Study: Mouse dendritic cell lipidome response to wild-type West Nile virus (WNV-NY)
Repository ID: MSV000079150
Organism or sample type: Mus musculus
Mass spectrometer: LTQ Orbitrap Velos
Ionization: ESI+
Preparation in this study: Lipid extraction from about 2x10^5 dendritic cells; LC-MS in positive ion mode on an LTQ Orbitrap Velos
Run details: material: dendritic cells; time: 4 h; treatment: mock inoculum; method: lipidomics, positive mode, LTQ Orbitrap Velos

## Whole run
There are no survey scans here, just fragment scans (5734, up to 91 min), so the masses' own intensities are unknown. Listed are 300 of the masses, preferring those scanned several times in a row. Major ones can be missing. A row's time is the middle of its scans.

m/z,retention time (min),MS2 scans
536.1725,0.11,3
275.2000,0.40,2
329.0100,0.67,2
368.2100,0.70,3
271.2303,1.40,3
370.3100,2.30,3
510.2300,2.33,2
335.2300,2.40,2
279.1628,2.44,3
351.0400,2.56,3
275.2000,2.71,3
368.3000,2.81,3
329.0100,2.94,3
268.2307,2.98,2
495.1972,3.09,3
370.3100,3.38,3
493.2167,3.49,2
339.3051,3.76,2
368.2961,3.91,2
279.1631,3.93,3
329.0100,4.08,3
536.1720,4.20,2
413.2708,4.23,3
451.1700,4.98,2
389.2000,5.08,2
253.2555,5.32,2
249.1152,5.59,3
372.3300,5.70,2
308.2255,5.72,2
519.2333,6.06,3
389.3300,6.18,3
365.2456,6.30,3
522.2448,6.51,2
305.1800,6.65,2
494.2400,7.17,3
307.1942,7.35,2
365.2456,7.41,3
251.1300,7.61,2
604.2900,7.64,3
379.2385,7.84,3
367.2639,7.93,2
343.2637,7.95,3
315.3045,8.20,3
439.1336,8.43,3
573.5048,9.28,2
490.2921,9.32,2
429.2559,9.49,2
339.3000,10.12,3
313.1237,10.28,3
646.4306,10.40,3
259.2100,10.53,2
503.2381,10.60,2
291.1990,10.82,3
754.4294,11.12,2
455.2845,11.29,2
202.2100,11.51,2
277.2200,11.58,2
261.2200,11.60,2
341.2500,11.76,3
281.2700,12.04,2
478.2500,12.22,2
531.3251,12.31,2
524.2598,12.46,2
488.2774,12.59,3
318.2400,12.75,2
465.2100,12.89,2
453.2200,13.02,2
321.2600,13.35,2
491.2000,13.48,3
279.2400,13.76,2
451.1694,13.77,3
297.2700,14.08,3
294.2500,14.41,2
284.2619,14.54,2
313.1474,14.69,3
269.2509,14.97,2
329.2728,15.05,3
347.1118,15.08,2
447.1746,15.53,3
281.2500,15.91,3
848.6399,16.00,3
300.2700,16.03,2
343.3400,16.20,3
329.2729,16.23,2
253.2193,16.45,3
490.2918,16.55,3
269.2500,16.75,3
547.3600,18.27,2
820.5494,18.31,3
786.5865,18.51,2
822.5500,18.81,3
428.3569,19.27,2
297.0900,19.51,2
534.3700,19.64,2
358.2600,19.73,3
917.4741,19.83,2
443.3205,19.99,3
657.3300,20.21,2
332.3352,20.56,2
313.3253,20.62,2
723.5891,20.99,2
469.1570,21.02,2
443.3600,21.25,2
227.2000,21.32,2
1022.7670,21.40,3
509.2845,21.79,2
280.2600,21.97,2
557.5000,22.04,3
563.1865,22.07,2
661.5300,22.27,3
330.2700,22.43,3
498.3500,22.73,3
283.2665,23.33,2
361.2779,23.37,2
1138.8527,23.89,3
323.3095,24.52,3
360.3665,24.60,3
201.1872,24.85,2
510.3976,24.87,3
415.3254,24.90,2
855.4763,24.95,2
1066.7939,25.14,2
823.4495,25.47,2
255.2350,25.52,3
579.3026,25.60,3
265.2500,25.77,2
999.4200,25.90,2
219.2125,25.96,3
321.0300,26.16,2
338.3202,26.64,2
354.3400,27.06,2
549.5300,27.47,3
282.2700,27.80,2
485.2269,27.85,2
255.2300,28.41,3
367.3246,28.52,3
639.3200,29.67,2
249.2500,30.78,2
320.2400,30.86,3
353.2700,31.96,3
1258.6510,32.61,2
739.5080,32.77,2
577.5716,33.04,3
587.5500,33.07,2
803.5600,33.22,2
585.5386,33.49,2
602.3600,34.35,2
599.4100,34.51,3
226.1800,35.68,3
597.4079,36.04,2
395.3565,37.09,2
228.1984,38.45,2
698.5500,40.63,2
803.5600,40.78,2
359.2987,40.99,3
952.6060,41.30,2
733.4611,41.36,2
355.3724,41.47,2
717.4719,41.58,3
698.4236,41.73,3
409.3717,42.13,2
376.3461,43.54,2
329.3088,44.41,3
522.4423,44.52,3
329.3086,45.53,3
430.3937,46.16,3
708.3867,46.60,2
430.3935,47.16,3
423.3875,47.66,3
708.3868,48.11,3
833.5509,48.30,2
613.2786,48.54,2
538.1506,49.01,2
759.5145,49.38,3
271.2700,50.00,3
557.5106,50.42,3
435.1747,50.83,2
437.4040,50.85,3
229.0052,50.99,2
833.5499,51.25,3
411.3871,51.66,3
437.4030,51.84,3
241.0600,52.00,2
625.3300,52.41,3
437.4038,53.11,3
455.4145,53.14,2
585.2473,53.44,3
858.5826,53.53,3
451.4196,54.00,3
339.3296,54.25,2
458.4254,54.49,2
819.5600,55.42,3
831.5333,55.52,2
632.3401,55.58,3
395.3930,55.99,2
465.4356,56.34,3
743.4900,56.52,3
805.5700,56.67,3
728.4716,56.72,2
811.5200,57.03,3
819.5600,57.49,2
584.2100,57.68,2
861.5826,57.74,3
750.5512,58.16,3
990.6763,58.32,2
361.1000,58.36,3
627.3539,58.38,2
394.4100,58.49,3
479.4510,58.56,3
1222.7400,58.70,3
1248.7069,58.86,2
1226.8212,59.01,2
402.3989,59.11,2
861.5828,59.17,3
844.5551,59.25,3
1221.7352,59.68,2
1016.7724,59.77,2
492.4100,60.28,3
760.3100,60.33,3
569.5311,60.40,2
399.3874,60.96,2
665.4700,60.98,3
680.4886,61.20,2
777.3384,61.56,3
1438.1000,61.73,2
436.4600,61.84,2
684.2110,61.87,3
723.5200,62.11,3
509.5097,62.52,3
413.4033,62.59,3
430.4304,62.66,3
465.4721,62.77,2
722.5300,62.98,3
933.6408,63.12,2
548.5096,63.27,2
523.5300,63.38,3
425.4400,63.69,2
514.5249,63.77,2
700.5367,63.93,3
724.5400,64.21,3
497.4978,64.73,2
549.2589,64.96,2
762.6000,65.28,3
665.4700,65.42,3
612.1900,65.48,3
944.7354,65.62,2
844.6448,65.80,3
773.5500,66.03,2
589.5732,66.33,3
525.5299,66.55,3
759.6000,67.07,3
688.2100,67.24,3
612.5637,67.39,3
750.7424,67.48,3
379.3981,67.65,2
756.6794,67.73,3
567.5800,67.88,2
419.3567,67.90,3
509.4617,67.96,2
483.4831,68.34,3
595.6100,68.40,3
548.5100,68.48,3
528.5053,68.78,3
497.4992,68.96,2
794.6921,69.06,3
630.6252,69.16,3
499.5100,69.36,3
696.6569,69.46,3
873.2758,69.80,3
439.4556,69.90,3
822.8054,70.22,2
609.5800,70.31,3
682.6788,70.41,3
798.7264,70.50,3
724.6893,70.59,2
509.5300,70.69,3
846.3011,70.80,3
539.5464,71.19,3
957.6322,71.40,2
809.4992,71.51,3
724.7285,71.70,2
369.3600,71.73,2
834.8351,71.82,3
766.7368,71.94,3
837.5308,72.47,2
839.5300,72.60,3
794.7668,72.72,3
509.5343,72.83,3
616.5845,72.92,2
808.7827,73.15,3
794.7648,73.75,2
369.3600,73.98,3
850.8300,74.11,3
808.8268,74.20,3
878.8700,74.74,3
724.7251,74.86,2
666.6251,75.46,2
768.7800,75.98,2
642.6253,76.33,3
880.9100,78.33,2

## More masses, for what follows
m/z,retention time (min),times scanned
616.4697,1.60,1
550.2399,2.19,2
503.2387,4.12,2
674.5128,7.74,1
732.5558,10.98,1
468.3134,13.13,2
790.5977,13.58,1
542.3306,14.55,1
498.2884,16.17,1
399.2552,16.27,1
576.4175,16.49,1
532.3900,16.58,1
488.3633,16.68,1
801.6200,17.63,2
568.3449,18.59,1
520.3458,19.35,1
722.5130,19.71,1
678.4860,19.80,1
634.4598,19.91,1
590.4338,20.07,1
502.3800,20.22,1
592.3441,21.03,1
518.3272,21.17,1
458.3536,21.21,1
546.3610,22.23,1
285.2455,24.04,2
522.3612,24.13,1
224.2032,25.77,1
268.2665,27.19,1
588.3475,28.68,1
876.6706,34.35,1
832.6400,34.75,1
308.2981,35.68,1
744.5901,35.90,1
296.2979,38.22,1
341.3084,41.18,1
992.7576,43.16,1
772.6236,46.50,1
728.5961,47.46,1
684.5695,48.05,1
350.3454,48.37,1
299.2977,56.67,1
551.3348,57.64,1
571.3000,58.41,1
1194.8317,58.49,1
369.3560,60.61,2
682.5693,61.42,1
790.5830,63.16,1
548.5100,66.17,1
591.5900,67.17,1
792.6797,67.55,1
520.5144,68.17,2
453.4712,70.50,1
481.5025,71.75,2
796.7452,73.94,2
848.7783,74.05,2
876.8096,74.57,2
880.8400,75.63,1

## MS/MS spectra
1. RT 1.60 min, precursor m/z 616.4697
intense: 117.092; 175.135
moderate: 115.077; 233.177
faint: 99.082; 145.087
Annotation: Fragments: 175.135 C9H19O3+, 117.092 C6H13O2+, 115.077 C6H11O2+. [M+NH4]+ of C30H62O11: PPG (10), CC(O)COC(C)COC(C)COC(C)COC(C)COC(C)COC(C)COC(C)COC(C)COC(C)CO, or an isomer much like it. Class: Organooxygen compounds.
Chance of each structure for C30H62O11 [M+NH4]+: PPG (10), CC(O)COC(C)COC(C)COC(C)COC(C)COC(C)COC(C)COC(C)COC(C)COC(C)CO (0.24); CC(O)COC(C)COC(C)COC(C)COC(C)COCC(C)OCC(C)OCC(C)OCC(C)OCC(C)O (0.10); something else (0.66)

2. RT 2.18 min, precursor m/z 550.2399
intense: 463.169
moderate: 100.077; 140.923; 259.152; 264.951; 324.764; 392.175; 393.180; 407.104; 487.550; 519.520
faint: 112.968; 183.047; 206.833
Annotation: Assigned ions: 463.169 C24H28N2NaO4S+, 100.077 C5H10NO+. [M+Na]+ of C28H37N3O5S; a weak lead is CC(C)CC(NC(=O)N1CCOCC1)C(=O)NC(C=CS(=O)(=O)c1ccccc1)CCc1ccccc1 or something close to it.

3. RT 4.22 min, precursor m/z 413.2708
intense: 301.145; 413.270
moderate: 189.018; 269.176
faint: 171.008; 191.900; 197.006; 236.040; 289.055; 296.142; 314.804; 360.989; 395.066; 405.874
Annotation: Fragments: 301.145 C16H22NaO4+, 189.018 C8H6NaO4+. [M+Na]+ of C24H38O4; a weak lead is Diisooctyl phthalate, CC(C)CCCCCOC(=O)c1ccccc1C(=O)OCCCCCC(C)C or something close to it. Class: Benzene and substituted derivatives.

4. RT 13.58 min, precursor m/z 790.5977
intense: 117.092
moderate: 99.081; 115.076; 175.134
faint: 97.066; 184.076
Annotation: Assigned product ions: 175.134 C9H19O3+, 117.092 C6H13O2+, 115.076 C6H11O2+, 99.081 C6H11O+, 97.066 C6H9O+. [M+NH4]+ of C39H80O14; best candidate, uncertain: CC(O)COC(C)COC(C)COC(C)COC(C)COC(C)COC(C)COC(C)COC(C)COC(C)COC(C)COC(C)COC(C)CO. Class: Organooxygen compounds.
Chance of each structure for C39H80O14 [M+NH4]+: CC(O)COC(C)COC(C)COC(C)COC(C)COC(C)COC(C)COC(C)COC(C)COC(C)COC(C)COC(C)COC(C)CO (0.60); something else (0.40)

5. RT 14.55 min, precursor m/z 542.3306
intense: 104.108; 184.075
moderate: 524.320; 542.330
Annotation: Peaks explained: 524.320 C28H47NO6P+, 184.075 C5H15NO4P+, 104.108 C5H14NO+. lysophosphatidylcholine; LPC 20:5; C28H48NO7P; [M+H]+.

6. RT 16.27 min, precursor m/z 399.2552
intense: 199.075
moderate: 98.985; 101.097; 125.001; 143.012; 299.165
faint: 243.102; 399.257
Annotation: Fragments: 299.165 C12H28O6P+, 199.075 C6H16O5P+, 143.012 C2H8O5P+, 101.097 C6H13O+. [M+H]+ of C18H39O7P: Tri(butoxyethyl)phosphate, CCCCOCCOP(=O)(OCCOCCCC)OCCOCCCC, or an isomer much like it. Class: Organic phosphoric acids and derivatives.
Chance of each structure for C18H39O7P [M+H]+: Tri(butoxyethyl)phosphate, CCCCOCCOP(=O)(OCCOCCCC)OCCOCCCC (0.46); something else (0.54)

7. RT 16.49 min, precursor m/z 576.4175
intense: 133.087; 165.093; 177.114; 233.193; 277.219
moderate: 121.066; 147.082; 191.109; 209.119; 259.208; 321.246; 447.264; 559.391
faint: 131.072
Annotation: Fragment formulas: 277.219 C18H29O2+, 133.087 C6H13O3+. [M+NH4]+ of C30H54O9; best candidate, uncertain: Anapoe-X-114, CC(C)(C)CC(C)(C)c1ccc(OCCOCCOCCOCCOCCOCCOCCOCCO)cc1. Class: Benzene and substituted derivatives.
Chance of each structure for C30H54O9 [M+NH4]+: Anapoe-X-114, CC(C)(C)CC(C)(C)c1ccc(OCCOCCOCCOCCOCCOCCOCCOCCO)cc1 (0.61); something else (0.39)

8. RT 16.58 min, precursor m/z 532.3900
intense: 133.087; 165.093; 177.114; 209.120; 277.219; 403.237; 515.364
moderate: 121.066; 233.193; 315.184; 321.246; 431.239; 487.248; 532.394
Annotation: Assigned ions: 515.364 C28H51O8+, 403.237 C20H35O8+, 277.219 C18H29O2+, 233.193 C16H25O+, 209.120 C12H17O3+, 165.093 C10H13O2+. [M+NH4]+ of C28H50O8; best candidate, uncertain: CC(C)(C)CC(C)(C)c1ccc(OCCOCCOCCOCCOCCOCCOCCO)cc1.
Chance of each structure for C28H50O8 [M+NH4]+: CC(C)(C)CC(C)(C)c1ccc(OCCOCCOCCOCCOCCOCCOCCO)cc1 (0.70); CCCCCC(C)(C)c1ccc(OCCOCCOCCOCCOCCOCCOCCO)cc1 (0.03); something else (0.27)

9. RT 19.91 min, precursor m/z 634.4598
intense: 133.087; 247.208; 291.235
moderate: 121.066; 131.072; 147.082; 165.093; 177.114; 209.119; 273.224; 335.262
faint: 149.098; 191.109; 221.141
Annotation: Fragment formulas: 291.235 C19H31O2+, 247.208 C17H27O+, 177.114 C8H17O4+, 133.087 C6H13O3+. [M+NH4]+ of C33H60O10; best candidate, uncertain: Nonoxynol-9, CCCCCCCCCc1ccc(OCCOCCOCCOCCOCCOCCOCCOCCOCCO)cc1.
Chance of each structure for C33H60O10 [M+NH4]+: Nonoxynol-9, CCCCCCCCCc1ccc(OCCOCCOCCOCCOCCOCCOCCOCCOCCO)cc1 (0.52); CCC(C)CCC(CC)c1ccc(OCCOCCOCCOCCOCCOCCOCCOCCOCCO)cc1 (0.07); CCC(C)CC(C)(CC)c1ccc(OCCOCCOCCOCCOCCOCCOCCOCCOCCO)cc1 (0.06); CCCCCCC(C)(C)c1ccc(OCCOCCOCCOCCOCCOCCOCCOCCOCCO)cc1 (0.05); something else (0.30)

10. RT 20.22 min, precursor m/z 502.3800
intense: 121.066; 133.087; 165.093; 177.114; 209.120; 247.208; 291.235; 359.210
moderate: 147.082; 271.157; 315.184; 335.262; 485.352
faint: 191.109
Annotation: Assigned ions: 485.352 C27H49O7+, 359.210 C18H31O7+, 247.208 C17H27O+, 209.120 C12H17O3+, 165.093 C10H13O2+, 121.066 C8H9O+. [M+NH4]+ of C27H48O7; a weak lead is CCCCCCCCCc1ccc(OCCOCCOCCOCCOCCOCCO)cc1 or something close to it. Class: Benzene and substituted derivatives.
Chance of each structure for C27H48O7 [M+NH4]+: CCCCCCCCCc1ccc(OCCOCCOCCOCCOCCOCCO)cc1 (0.37); CCCCCCC(C)(C)c1ccc(OCCOCCOCCOCCOCCOCCO)cc1 (0.29); CCC(C)CCC(CC)c1ccc(OCCOCCOCCOCCOCCOCCO)cc1 (0.04); something else (0.30)

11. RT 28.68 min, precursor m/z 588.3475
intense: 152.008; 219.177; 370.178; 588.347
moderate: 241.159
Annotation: Assigned product ions: 219.177 C15H23O+, 152.008 C3H3N3NaO3+. [M+Na]+ of C33H47N3O5, probably CC(C)(C)c1cc(Cn2c(=O)[nH]c(=O)n(Cc3cc(C(C)(C)C)c(O)c(C(C)(C)C)c3)c2=O)cc(C(C)(C)C)c1O. Class: Benzene and substituted derivatives.
Chance of each structure for C33H47N3O5 [M+Na]+: CC(C)(C)c1cc(Cn2c(=O)[nH]c(=O)n(Cc3cc(C(C)(C)C)c(O)c(C(C)(C)C)c3)c2=O)cc(C(C)(C)C)c1O (0.75); something else (0.25)

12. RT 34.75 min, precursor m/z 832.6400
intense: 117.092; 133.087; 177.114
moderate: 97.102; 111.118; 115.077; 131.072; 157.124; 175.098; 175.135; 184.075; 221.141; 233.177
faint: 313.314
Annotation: Fragments: 177.114 C8H17O4+, 133.087 C6H13O3+, 117.092 C6H13O2+. [M+NH4]+ of C42H86O14; a weak lead is CCCCCCCCCCCCCCCCOCCOCCOCCOCCOCCOCCOCCOCCOCCOCCOCCOCCOCCO or something close to it. Class: Organooxygen compounds.
Chance of each structure for C42H86O14 [M+NH4]+: CCCCCCCCCCCCCCCCOCCOCCOCCOCCOCCOCCOCCOCCOCCOCCOCCOCCOCCO (0.34); something else (0.66)

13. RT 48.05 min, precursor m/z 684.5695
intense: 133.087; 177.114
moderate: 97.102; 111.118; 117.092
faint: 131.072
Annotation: Assigned product ions: 117.092 C6H13O2+, 111.118 C8H15+, 97.102 C7H13+. [M+NH4]+ of C36H74O10; a weak lead is CCCCCCCCCCCCCCCCCCOCCOCCOCCOCCOCCOCCOCCOCCOCCO or something close to it. Class: Organooxygen compounds.

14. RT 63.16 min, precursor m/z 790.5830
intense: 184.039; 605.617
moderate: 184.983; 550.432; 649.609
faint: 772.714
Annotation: Tentatively the lipid PC O-38:7 (C46H80NO7P, [M+H]+).

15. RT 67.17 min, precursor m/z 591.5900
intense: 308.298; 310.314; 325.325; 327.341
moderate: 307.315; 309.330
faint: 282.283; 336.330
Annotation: Assigned product ions: 325.325 C20H41N2O+, 310.314 C20H40NO+, 308.298 C20H38NO+. [M+H]+ of C38H74N2O2; a weak lead is N-[2-[[(Z)-octadec-9-enoyl]amino]ethyl]octadecanamide, CCCCCCCCC=CCCCCCCCC(=O)NCCNC(=O)CCCCCCCCCCCCCCCCC or something close to it. Class: Fatty Acyls.

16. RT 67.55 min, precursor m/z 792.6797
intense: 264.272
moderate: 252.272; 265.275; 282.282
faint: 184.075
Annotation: Assigned product ions: 282.282 C18H36NO+, 264.272 C18H34N+, 252.272 C17H34N+. Tentatively the lipid HexCer 42:2;O2 (C48H91NO8, [M+H-H2O]+).

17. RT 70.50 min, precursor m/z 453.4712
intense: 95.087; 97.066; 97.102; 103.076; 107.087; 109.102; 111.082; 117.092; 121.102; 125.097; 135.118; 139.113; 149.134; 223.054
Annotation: Assigned ions: 103.076 C5H11O2+, 97.102 C7H13+. [M+H]+ of C30H60O2; a weak lead is methyl nonacosanoate, CCCCCCCCCCCCCCCCCCCCCCCCCCCCC(=O)OC or something close to it. Class: Fatty Acyls.
Chance of each structure for C30H60O2 [M+H]+: methyl nonacosanoate, CCCCCCCCCCCCCCCCCCCCCCCCCCCCC(=O)OC (0.37); ethyl octacosanoate, CCCCCCCCCCCCCCCCCCCCCCCCCCCC(=O)OCC (0.06); Octyl docosanoate, CCCCCCCCCCCCCCCCCCCCCC(=O)OCCCCCCCC (0.04); something else (0.53)

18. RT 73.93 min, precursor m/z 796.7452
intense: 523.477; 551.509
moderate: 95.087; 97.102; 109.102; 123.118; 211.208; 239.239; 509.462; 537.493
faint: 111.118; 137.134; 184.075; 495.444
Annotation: Assigned product ions: 551.509 C35H67O4+, 523.477 C33H63O4+. Lipid: TG 46:0 (C49H94O6, [M+NH4]+). Sum composition; the individual chains are not resolved.

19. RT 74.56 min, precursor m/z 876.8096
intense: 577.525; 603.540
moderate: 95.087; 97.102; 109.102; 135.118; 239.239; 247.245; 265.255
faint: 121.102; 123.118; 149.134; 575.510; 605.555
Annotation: triacylglycerol; TG 52:2; C55H102O6; [M+NH4]+. Only the total of carbons and double bonds is known.

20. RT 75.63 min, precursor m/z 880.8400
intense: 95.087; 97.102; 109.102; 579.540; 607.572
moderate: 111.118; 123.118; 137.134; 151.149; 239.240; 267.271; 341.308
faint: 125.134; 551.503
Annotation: Peaks explained: 607.572 C39H75O4+, 579.540 C37H71O4+, 95.087 C7H11+. triacylglycerol; TG 52:0; C55H106O6; [M+NH4]+.

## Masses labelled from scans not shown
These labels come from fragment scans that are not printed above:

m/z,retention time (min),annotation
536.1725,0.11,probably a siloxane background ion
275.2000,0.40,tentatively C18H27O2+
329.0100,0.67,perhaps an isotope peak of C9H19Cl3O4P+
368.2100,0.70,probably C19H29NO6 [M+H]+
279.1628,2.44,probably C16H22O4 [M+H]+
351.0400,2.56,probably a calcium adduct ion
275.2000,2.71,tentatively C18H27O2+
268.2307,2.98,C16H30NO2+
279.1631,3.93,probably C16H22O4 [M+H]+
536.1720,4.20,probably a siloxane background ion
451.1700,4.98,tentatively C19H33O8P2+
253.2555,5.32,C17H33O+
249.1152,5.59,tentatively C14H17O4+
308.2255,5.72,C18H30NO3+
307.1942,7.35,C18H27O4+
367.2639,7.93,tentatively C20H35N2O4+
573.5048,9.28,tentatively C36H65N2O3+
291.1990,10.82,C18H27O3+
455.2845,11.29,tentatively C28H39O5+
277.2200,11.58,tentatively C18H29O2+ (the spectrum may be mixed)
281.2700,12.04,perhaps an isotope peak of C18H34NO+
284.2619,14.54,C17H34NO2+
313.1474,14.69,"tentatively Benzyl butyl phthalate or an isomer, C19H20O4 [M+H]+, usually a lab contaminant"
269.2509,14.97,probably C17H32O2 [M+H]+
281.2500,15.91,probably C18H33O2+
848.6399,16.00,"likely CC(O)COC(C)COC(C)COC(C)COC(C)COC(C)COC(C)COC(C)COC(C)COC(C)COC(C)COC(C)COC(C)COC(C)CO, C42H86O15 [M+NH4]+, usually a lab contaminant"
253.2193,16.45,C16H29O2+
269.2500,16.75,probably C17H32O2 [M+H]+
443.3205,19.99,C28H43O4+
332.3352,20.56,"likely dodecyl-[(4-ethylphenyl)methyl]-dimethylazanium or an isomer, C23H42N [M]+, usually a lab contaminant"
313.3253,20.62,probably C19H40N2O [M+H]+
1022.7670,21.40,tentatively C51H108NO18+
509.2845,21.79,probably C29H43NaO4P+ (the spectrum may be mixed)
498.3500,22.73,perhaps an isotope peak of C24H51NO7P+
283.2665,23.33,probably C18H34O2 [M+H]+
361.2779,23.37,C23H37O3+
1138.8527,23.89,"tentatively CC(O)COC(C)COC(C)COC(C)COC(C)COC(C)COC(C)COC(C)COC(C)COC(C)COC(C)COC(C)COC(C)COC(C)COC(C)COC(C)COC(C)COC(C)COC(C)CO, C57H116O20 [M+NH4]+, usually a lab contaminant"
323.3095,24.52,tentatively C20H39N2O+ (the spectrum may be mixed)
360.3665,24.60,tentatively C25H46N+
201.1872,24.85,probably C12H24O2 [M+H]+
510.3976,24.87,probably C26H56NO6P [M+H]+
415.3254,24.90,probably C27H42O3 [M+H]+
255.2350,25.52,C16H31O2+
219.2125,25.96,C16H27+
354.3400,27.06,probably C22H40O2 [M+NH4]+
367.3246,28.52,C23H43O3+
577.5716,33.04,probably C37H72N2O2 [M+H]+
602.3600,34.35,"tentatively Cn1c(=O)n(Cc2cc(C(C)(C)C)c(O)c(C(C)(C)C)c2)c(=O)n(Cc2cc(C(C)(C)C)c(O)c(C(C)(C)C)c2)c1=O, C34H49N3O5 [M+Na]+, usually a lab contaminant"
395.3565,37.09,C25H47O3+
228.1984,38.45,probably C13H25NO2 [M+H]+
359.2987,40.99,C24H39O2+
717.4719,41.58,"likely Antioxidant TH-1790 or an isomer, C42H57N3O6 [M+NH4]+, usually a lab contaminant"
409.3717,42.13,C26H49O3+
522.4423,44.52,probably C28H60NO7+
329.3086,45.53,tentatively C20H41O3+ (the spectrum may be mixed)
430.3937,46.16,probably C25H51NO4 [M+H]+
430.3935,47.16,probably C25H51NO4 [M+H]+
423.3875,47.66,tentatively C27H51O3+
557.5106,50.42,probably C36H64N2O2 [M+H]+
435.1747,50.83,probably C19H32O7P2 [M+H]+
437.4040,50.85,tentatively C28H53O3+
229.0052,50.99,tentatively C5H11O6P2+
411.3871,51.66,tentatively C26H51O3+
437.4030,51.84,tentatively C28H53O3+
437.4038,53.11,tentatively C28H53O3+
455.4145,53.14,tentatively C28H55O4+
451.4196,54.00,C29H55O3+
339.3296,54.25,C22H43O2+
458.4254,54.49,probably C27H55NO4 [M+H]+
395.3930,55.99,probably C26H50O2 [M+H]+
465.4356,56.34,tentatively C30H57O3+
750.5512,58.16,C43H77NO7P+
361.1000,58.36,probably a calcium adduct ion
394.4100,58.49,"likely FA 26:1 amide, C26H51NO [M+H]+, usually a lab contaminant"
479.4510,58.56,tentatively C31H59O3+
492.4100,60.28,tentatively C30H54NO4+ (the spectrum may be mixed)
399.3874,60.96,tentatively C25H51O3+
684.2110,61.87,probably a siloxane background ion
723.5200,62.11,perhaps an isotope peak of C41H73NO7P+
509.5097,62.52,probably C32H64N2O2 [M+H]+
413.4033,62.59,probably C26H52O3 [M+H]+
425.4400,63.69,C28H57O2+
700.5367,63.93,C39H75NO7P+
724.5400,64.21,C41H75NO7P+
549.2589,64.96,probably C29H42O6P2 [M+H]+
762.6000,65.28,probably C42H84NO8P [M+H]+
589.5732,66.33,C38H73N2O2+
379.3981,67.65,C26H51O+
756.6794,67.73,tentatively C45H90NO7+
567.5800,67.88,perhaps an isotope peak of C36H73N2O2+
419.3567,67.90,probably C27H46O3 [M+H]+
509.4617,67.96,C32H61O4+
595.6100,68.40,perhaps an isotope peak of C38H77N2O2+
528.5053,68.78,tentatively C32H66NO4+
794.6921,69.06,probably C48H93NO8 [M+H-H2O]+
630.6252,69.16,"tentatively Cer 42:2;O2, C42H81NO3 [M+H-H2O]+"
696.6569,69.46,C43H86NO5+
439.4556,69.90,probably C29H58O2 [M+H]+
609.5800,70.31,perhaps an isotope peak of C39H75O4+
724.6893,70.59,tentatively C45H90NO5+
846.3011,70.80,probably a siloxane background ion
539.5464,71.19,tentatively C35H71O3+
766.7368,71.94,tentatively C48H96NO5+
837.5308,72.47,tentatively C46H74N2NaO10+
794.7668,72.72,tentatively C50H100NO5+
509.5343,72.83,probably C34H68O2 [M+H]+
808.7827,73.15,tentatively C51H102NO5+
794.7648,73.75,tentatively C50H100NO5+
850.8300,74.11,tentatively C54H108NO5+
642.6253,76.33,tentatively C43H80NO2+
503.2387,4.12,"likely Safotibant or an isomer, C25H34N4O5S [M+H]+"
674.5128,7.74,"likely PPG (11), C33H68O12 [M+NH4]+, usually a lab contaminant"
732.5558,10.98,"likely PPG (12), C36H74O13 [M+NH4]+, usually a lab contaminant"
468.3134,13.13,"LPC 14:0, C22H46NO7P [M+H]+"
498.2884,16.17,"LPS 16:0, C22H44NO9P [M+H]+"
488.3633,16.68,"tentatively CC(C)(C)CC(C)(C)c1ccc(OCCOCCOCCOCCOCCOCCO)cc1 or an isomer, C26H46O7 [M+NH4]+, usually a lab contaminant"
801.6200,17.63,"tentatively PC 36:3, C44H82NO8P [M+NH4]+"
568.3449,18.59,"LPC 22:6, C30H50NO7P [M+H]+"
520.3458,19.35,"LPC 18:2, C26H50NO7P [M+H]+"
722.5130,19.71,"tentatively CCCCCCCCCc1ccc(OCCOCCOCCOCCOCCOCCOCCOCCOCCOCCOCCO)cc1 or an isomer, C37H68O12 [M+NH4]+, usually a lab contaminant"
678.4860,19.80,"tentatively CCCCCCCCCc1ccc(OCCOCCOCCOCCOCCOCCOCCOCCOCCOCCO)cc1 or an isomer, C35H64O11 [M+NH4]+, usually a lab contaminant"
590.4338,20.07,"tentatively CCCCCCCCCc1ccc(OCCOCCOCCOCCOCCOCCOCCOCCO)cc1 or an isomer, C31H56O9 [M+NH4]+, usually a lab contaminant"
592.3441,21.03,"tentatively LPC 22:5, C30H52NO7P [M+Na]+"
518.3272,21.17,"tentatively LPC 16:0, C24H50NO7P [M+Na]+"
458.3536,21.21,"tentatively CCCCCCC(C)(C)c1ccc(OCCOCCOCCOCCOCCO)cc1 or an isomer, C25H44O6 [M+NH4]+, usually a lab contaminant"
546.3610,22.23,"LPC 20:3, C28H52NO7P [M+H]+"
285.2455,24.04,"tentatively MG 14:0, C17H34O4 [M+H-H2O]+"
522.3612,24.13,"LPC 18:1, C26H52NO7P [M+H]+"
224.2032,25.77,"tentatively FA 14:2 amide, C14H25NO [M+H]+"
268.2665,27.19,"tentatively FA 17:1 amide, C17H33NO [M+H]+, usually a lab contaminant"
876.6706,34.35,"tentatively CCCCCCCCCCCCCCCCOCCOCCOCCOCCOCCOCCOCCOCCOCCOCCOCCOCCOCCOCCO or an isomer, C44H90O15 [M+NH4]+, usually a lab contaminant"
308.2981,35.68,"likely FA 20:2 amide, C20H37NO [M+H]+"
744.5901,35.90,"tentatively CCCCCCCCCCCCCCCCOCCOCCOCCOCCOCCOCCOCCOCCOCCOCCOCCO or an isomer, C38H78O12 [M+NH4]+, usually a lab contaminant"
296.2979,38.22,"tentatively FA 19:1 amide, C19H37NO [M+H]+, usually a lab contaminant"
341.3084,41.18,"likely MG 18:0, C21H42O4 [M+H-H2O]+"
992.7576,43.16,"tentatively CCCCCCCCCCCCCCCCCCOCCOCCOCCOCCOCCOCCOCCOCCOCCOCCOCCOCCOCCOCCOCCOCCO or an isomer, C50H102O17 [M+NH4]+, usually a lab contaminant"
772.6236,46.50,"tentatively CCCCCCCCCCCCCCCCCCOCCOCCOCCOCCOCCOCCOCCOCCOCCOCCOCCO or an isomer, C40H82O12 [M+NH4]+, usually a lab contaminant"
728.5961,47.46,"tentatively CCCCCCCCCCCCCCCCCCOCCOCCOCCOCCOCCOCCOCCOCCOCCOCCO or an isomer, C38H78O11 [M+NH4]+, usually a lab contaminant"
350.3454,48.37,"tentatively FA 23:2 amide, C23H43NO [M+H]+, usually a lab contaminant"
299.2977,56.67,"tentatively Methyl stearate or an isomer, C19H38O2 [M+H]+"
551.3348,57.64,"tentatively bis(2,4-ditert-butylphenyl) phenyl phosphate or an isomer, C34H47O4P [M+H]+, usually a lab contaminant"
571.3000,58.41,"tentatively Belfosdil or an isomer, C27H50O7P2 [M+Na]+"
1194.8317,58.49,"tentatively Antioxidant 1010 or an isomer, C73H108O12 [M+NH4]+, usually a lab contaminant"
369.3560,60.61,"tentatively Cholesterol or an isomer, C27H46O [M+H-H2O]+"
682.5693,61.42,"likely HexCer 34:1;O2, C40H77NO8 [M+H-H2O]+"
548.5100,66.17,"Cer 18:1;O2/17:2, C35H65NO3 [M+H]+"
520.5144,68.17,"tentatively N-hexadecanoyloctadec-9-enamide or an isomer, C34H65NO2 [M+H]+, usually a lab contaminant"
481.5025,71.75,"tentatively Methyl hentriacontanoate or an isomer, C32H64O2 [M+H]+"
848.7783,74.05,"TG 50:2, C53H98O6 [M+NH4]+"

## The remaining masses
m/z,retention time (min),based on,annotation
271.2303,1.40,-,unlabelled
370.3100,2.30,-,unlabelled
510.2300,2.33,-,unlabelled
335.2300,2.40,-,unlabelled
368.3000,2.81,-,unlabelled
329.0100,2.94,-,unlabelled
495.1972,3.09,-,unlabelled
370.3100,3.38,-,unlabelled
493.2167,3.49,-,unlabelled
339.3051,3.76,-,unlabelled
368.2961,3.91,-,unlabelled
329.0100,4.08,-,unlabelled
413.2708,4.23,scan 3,"tentatively Diisooctyl phthalate or an isomer, C24H38O4 [M+Na]+, usually a lab contaminant"
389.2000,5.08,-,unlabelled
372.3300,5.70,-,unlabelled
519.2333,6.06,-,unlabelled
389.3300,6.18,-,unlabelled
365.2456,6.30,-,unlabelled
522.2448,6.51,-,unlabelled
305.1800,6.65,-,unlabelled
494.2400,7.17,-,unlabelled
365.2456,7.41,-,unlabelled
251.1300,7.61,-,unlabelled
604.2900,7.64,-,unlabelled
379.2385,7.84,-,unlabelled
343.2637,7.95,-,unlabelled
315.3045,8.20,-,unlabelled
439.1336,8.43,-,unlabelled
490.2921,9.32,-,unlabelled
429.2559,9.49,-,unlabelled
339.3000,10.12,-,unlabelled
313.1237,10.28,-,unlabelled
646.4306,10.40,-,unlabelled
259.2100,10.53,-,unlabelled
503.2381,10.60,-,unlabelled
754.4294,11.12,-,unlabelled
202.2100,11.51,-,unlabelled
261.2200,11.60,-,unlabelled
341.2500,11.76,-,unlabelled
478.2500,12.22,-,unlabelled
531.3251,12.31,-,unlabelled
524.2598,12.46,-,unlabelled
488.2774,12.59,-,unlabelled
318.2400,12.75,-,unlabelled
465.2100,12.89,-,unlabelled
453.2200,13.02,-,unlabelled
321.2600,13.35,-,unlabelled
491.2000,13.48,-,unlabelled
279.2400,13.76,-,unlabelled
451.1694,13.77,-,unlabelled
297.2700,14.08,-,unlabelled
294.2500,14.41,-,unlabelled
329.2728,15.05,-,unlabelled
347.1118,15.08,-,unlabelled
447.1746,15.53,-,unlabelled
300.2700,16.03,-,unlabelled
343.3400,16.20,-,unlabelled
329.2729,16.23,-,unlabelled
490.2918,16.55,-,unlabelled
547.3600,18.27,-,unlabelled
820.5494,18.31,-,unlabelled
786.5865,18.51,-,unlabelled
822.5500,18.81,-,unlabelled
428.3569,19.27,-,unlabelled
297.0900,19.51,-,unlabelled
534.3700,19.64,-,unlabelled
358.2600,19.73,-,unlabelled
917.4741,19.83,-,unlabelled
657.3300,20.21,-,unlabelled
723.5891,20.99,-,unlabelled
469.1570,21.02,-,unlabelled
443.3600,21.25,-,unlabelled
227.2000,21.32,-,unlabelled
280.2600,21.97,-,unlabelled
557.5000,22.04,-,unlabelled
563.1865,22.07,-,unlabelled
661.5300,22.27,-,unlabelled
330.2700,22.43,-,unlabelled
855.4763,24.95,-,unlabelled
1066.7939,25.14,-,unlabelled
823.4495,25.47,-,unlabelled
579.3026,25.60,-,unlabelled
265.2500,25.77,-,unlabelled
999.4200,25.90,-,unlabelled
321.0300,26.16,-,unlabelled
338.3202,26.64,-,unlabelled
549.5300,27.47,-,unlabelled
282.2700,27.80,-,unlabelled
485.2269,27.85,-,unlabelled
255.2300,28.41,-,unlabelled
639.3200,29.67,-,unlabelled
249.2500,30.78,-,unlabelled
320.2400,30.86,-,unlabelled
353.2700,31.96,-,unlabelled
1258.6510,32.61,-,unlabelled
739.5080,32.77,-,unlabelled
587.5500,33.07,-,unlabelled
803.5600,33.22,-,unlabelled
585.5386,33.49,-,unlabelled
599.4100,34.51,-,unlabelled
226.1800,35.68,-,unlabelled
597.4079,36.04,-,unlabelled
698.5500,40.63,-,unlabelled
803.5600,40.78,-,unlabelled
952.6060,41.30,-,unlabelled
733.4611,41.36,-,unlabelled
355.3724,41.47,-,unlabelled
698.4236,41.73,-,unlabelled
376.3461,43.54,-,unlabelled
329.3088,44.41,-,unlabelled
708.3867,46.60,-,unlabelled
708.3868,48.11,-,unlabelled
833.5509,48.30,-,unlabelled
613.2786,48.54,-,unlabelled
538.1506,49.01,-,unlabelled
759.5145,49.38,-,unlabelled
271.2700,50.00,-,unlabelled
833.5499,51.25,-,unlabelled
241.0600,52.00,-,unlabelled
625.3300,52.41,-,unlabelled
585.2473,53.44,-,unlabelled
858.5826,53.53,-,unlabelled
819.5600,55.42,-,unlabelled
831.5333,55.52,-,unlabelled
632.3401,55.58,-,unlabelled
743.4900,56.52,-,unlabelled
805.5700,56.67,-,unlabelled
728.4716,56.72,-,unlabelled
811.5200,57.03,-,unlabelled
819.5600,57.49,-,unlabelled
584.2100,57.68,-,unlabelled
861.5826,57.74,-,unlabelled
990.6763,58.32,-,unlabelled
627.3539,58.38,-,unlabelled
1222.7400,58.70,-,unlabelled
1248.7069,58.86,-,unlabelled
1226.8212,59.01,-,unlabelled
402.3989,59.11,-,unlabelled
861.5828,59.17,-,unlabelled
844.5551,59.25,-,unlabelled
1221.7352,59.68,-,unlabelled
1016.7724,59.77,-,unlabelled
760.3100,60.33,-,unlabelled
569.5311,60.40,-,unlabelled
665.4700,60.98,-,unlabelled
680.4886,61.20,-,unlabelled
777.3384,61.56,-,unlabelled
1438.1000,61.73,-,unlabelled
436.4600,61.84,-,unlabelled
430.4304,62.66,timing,probably [M+NH4]+ of the molecule that gives 413.4033 (C26H52O3)
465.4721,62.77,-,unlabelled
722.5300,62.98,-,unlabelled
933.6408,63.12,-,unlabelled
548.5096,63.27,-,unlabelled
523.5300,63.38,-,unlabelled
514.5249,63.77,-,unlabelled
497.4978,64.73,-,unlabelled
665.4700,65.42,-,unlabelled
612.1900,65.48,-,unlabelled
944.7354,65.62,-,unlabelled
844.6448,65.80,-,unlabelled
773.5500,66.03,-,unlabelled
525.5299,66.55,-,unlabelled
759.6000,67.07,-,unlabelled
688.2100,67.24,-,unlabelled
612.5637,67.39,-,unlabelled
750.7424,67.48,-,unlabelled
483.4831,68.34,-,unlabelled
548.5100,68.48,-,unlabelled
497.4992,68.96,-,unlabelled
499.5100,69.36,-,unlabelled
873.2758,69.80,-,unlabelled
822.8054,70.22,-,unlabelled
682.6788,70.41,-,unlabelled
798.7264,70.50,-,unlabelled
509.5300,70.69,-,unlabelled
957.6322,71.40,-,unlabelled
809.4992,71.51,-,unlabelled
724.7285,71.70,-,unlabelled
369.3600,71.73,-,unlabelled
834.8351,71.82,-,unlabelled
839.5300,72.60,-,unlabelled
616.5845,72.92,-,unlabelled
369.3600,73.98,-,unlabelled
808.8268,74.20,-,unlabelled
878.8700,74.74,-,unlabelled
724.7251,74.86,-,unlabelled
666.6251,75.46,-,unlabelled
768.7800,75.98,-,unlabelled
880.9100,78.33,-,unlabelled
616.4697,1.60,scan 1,"PPG (10) or an isomer, C30H62O11 [M+NH4]+, usually a lab contaminant"
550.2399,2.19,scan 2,"tentatively CC(C)CC(NC(=O)N1CCOCC1)C(=O)NC(C=CS(=O)(=O)c1ccccc1)CCc1ccccc1 or an isomer, C28H37N3O5S [M+Na]+"
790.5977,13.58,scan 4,"tentatively CC(O)COC(C)COC(C)COC(C)COC(C)COC(C)COC(C)COC(C)COC(C)COC(C)COC(C)COC(C)COC(C)CO, C39H80O14 [M+NH4]+, usually a lab contaminant"
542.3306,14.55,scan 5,"LPC 20:5, C28H48NO7P [M+H]+"
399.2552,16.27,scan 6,"Tri(butoxyethyl)phosphate or an isomer, C18H39O7P [M+H]+, usually a lab contaminant"
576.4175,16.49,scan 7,"tentatively Anapoe-X-114, C30H54O9 [M+NH4]+, usually a lab contaminant"
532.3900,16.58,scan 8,"tentatively CC(C)(C)CC(C)(C)c1ccc(OCCOCCOCCOCCOCCOCCOCCO)cc1, C28H50O8 [M+NH4]+, usually a lab contaminant"
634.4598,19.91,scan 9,"tentatively Nonoxynol-9, C33H60O10 [M+NH4]+, usually a lab contaminant"
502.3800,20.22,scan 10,"tentatively CCCCCCCCCc1ccc(OCCOCCOCCOCCOCCOCCO)cc1 or an isomer, C27H48O7 [M+NH4]+, usually a lab contaminant"
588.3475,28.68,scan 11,"likely CC(C)(C)c1cc(Cn2c(=O)[nH]c(=O)n(Cc3cc(C(C)(C)C)c(O)c(C(C)(C)C)c3)c2=O)cc(C(C)(C)C)c1O, C33H47N3O5 [M+Na]+, usually a lab contaminant"
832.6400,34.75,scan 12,"tentatively CCCCCCCCCCCCCCCCOCCOCCOCCOCCOCCOCCOCCOCCOCCOCCOCCOCCOCCO or an isomer, C42H86O14 [M+NH4]+, usually a lab contaminant"
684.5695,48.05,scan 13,"tentatively CCCCCCCCCCCCCCCCCCOCCOCCOCCOCCOCCOCCOCCOCCOCCO or an isomer, C36H74O10 [M+NH4]+, usually a lab contaminant"
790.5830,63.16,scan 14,"tentatively PC O-38:7, C46H80NO7P [M+H]+"
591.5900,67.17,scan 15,"tentatively N-[2-[[(Z)-octadec-9-enoyl]amino]ethyl]octadecanamide or an isomer, C38H74N2O2 [M+H]+, usually a lab contaminant"
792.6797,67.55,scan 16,"tentatively HexCer 42:2;O2, C48H91NO8 [M+H-H2O]+"
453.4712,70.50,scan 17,"tentatively methyl nonacosanoate or an isomer, C30H60O2 [M+H]+"
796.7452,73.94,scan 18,"TG 46:0, C49H94O6 [M+NH4]+"
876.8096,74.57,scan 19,"TG 52:2, C55H102O6 [M+NH4]+"
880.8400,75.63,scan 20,"TG 52:0, C55H106O6 [M+NH4]+"

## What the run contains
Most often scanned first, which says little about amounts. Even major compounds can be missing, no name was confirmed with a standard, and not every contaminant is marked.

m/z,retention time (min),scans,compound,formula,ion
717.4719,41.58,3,"likely Antioxidant TH-1790 or an isomer, usually a lab contaminant",C42H57N3O6,[M+NH4]+
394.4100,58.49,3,"likely FA 26:1 amide, usually a lab contaminant",C26H51NO,[M+H]+
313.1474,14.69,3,"tentatively Benzyl butyl phthalate or an isomer, usually a lab contaminant",C19H20O4,[M+H]+
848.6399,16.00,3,"likely CC(O)COC(C)COC(C)COC(C)COC(C)COC(C)COC(C)COC(C)COC(C)COC(C)COC(C)COC(C)COC(C)COC(C)CO, usually a lab contaminant",C42H86O15,[M+NH4]+
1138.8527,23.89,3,"tentatively CC(O)COC(C)COC(C)COC(C)COC(C)COC(C)COC(C)COC(C)COC(C)COC(C)COC(C)COC(C)COC(C)COC(C)COC(C)COC(C)COC(C)COC(C)COC(C)CO, usually a lab contaminant",C57H116O20,[M+NH4]+
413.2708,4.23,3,"tentatively Diisooctyl phthalate or an isomer, usually a lab contaminant",C24H38O4,[M+Na]+
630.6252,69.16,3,tentatively Cer 42:2;O2,C42H81NO3,[M+H-H2O]+
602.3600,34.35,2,"tentatively Cn1c(=O)n(Cc2cc(C(C)(C)C)c(O)c(C(C)(C)C)c2)c(=O)n(Cc2cc(C(C)(C)C)c(O)c(C(C)(C)C)c2)c1=O, usually a lab contaminant",C34H49N3O5,[M+Na]+
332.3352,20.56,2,"likely dodecyl-[(4-ethylphenyl)methyl]-dimethylazanium or an isomer, usually a lab contaminant",C23H42N,[M]+
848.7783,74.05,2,TG 50:2,C53H98O6,[M+NH4]+
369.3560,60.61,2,tentatively Cholesterol or an isomer,C27H46O,[M+H-H2O]+
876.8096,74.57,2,TG 52:2,C55H102O6,[M+NH4]+
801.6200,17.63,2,tentatively PC 36:3,C44H82NO8P,[M+NH4]+
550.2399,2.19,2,tentatively CC(C)CC(NC(=O)N1CCOCC1)C(=O)NC(C=CS(=O)(=O)c1ccccc1)CCc1ccccc1 or an isomer,C28H37N3O5S,[M+Na]+
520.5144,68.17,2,"tentatively N-hexadecanoyloctadec-9-enamide or an isomer, usually a lab contaminant",C34H65NO2,[M+H]+
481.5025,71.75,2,tentatively Methyl hentriacontanoate or an isomer,C32H64O2,[M+H]+
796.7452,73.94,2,TG 46:0,C49H94O6,[M+NH4]+
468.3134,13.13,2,LPC 14:0,C22H46NO7P,[M+H]+
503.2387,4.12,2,likely Safotibant or an isomer,C25H34N4O5S,[M+H]+
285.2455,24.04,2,tentatively MG 14:0,C17H34O4,[M+H-H2O]+
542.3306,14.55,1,LPC 20:5,C28H48NO7P,[M+H]+
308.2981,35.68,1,likely FA 20:2 amide,C20H37NO,[M+H]+
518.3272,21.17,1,tentatively LPC 16:0,C24H50NO7P,[M+Na]+
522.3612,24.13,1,LPC 18:1,C26H52NO7P,[M+H]+
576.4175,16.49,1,"tentatively Anapoe-X-114, usually a lab contaminant",C30H54O9,[M+NH4]+
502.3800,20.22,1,"tentatively CCCCCCCCCc1ccc(OCCOCCOCCOCCOCCOCCO)cc1 or an isomer, usually a lab contaminant",C27H48O7,[M+NH4]+
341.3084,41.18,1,likely MG 18:0,C21H42O4,[M+H-H2O]+
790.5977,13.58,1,"tentatively CC(O)COC(C)COC(C)COC(C)COC(C)COC(C)COC(C)COC(C)COC(C)COC(C)COC(C)COC(C)COC(C)CO, usually a lab contaminant",C39H80O14,[M+NH4]+
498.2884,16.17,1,LPS 16:0,C22H44NO9P,[M+H]+
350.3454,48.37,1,"tentatively FA 23:2 amide, usually a lab contaminant",C23H43NO,[M+H]+
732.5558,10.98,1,"likely PPG (12), usually a lab contaminant",C36H74O13,[M+NH4]+
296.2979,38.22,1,"tentatively FA 19:1 amide, usually a lab contaminant",C19H37NO,[M+H]+
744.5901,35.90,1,"tentatively CCCCCCCCCCCCCCCCOCCOCCOCCOCCOCCOCCOCCOCCOCCOCCOCCO or an isomer, usually a lab contaminant",C38H78O12,[M+NH4]+
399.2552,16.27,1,"Tri(butoxyethyl)phosphate or an isomer, usually a lab contaminant",C18H39O7P,[M+H]+
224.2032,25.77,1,tentatively FA 14:2 amide,C14H25NO,[M+H]+
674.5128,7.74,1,"likely PPG (11), usually a lab contaminant",C33H68O12,[M+NH4]+
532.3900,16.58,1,"tentatively CC(C)(C)CC(C)(C)c1ccc(OCCOCCOCCOCCOCCOCCOCCO)cc1, usually a lab contaminant",C28H50O8,[M+NH4]+
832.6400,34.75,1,"tentatively CCCCCCCCCCCCCCCCOCCOCCOCCOCCOCCOCCOCCOCCOCCOCCOCCOCCOCCO or an isomer, usually a lab contaminant",C42H86O14,[M+NH4]+
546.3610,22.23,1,LPC 20:3,C28H52NO7P,[M+H]+
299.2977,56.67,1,tentatively Methyl stearate or an isomer,C19H38O2,[M+H]+
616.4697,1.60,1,"PPG (10) or an isomer, usually a lab contaminant",C30H62O11,[M+NH4]+
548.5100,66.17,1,Cer 18:1;O2/17:2,C35H65NO3,[M+H]+
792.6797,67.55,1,tentatively HexCer 42:2;O2,C48H91NO8,[M+H-H2O]+
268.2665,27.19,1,"tentatively FA 17:1 amide, usually a lab contaminant",C17H33NO,[M+H]+
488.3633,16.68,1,"tentatively CC(C)(C)CC(C)(C)c1ccc(OCCOCCOCCOCCOCCOCCO)cc1 or an isomer, usually a lab contaminant",C26H46O7,[M+NH4]+
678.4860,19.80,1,"tentatively CCCCCCCCCc1ccc(OCCOCCOCCOCCOCCOCCOCCOCCOCCOCCO)cc1 or an isomer, usually a lab contaminant",C35H64O11,[M+NH4]+
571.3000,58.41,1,tentatively Belfosdil or an isomer,C27H50O7P2,[M+Na]+
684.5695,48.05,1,"tentatively CCCCCCCCCCCCCCCCCCOCCOCCOCCOCCOCCOCCOCCOCCOCCO or an isomer, usually a lab contaminant",C36H74O10,[M+NH4]+
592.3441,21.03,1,tentatively LPC 22:5,C30H52NO7P,[M+Na]+
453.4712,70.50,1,tentatively methyl nonacosanoate or an isomer,C30H60O2,[M+H]+
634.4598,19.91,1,"tentatively Nonoxynol-9, usually a lab contaminant",C33H60O10,[M+NH4]+
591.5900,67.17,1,"tentatively N-[2-[[(Z)-octadec-9-enoyl]amino]ethyl]octadecanamide or an isomer, usually a lab contaminant",C38H74N2O2,[M+H]+
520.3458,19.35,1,LPC 18:2,C26H50NO7P,[M+H]+
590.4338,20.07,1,"tentatively CCCCCCCCCc1ccc(OCCOCCOCCOCCOCCOCCOCCOCCO)cc1 or an isomer, usually a lab contaminant",C31H56O9,[M+NH4]+
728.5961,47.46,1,"tentatively CCCCCCCCCCCCCCCCCCOCCOCCOCCOCCOCCOCCOCCOCCOCCOCCO or an isomer, usually a lab contaminant",C38H78O11,[M+NH4]+
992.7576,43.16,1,"tentatively CCCCCCCCCCCCCCCCCCOCCOCCOCCOCCOCCOCCOCCOCCOCCOCCOCCOCCOCCOCCOCCOCCO or an isomer, usually a lab contaminant",C50H102O17,[M+NH4]+
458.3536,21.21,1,"tentatively CCCCCCC(C)(C)c1ccc(OCCOCCOCCOCCOCCO)cc1 or an isomer, usually a lab contaminant",C25H44O6,[M+NH4]+
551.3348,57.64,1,"tentatively bis(2,4-ditert-butylphenyl) phenyl phosphate or an isomer, usually a lab contaminant",C34H47O4P,[M+H]+
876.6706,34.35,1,"tentatively CCCCCCCCCCCCCCCCOCCOCCOCCOCCOCCOCCOCCOCCOCCOCCOCCOCCOCCOCCO or an isomer, usually a lab contaminant",C44H90O15,[M+NH4]+
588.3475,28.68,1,"likely CC(C)(C)c1cc(Cn2c(=O)[nH]c(=O)n(Cc3cc(C(C)(C)C)c(O)c(C(C)(C)C)c3)c2=O)cc(C(C)(C)C)c1O, usually a lab contaminant",C33H47N3O5,[M+Na]+
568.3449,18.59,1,LPC 22:6,C30H50NO7P,[M+H]+
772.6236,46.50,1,"tentatively CCCCCCCCCCCCCCCCCCOCCOCCOCCOCCOCCOCCOCCOCCOCCOCCOCCO or an isomer, usually a lab contaminant",C40H82O12,[M+NH4]+
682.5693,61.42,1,likely HexCer 34:1;O2,C40H77NO8,[M+H-H2O]+
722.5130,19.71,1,"tentatively CCCCCCCCCc1ccc(OCCOCCOCCOCCOCCOCCOCCOCCOCCOCCOCCO)cc1 or an isomer, usually a lab contaminant",C37H68O12,[M+NH4]+
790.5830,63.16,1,tentatively PC O-38:7,C46H80NO7P,[M+H]+
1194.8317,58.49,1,"tentatively Antioxidant 1010 or an isomer, usually a lab contaminant",C73H108O12,[M+NH4]+
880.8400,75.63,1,TG 52:0,C55H106O6,[M+NH4]+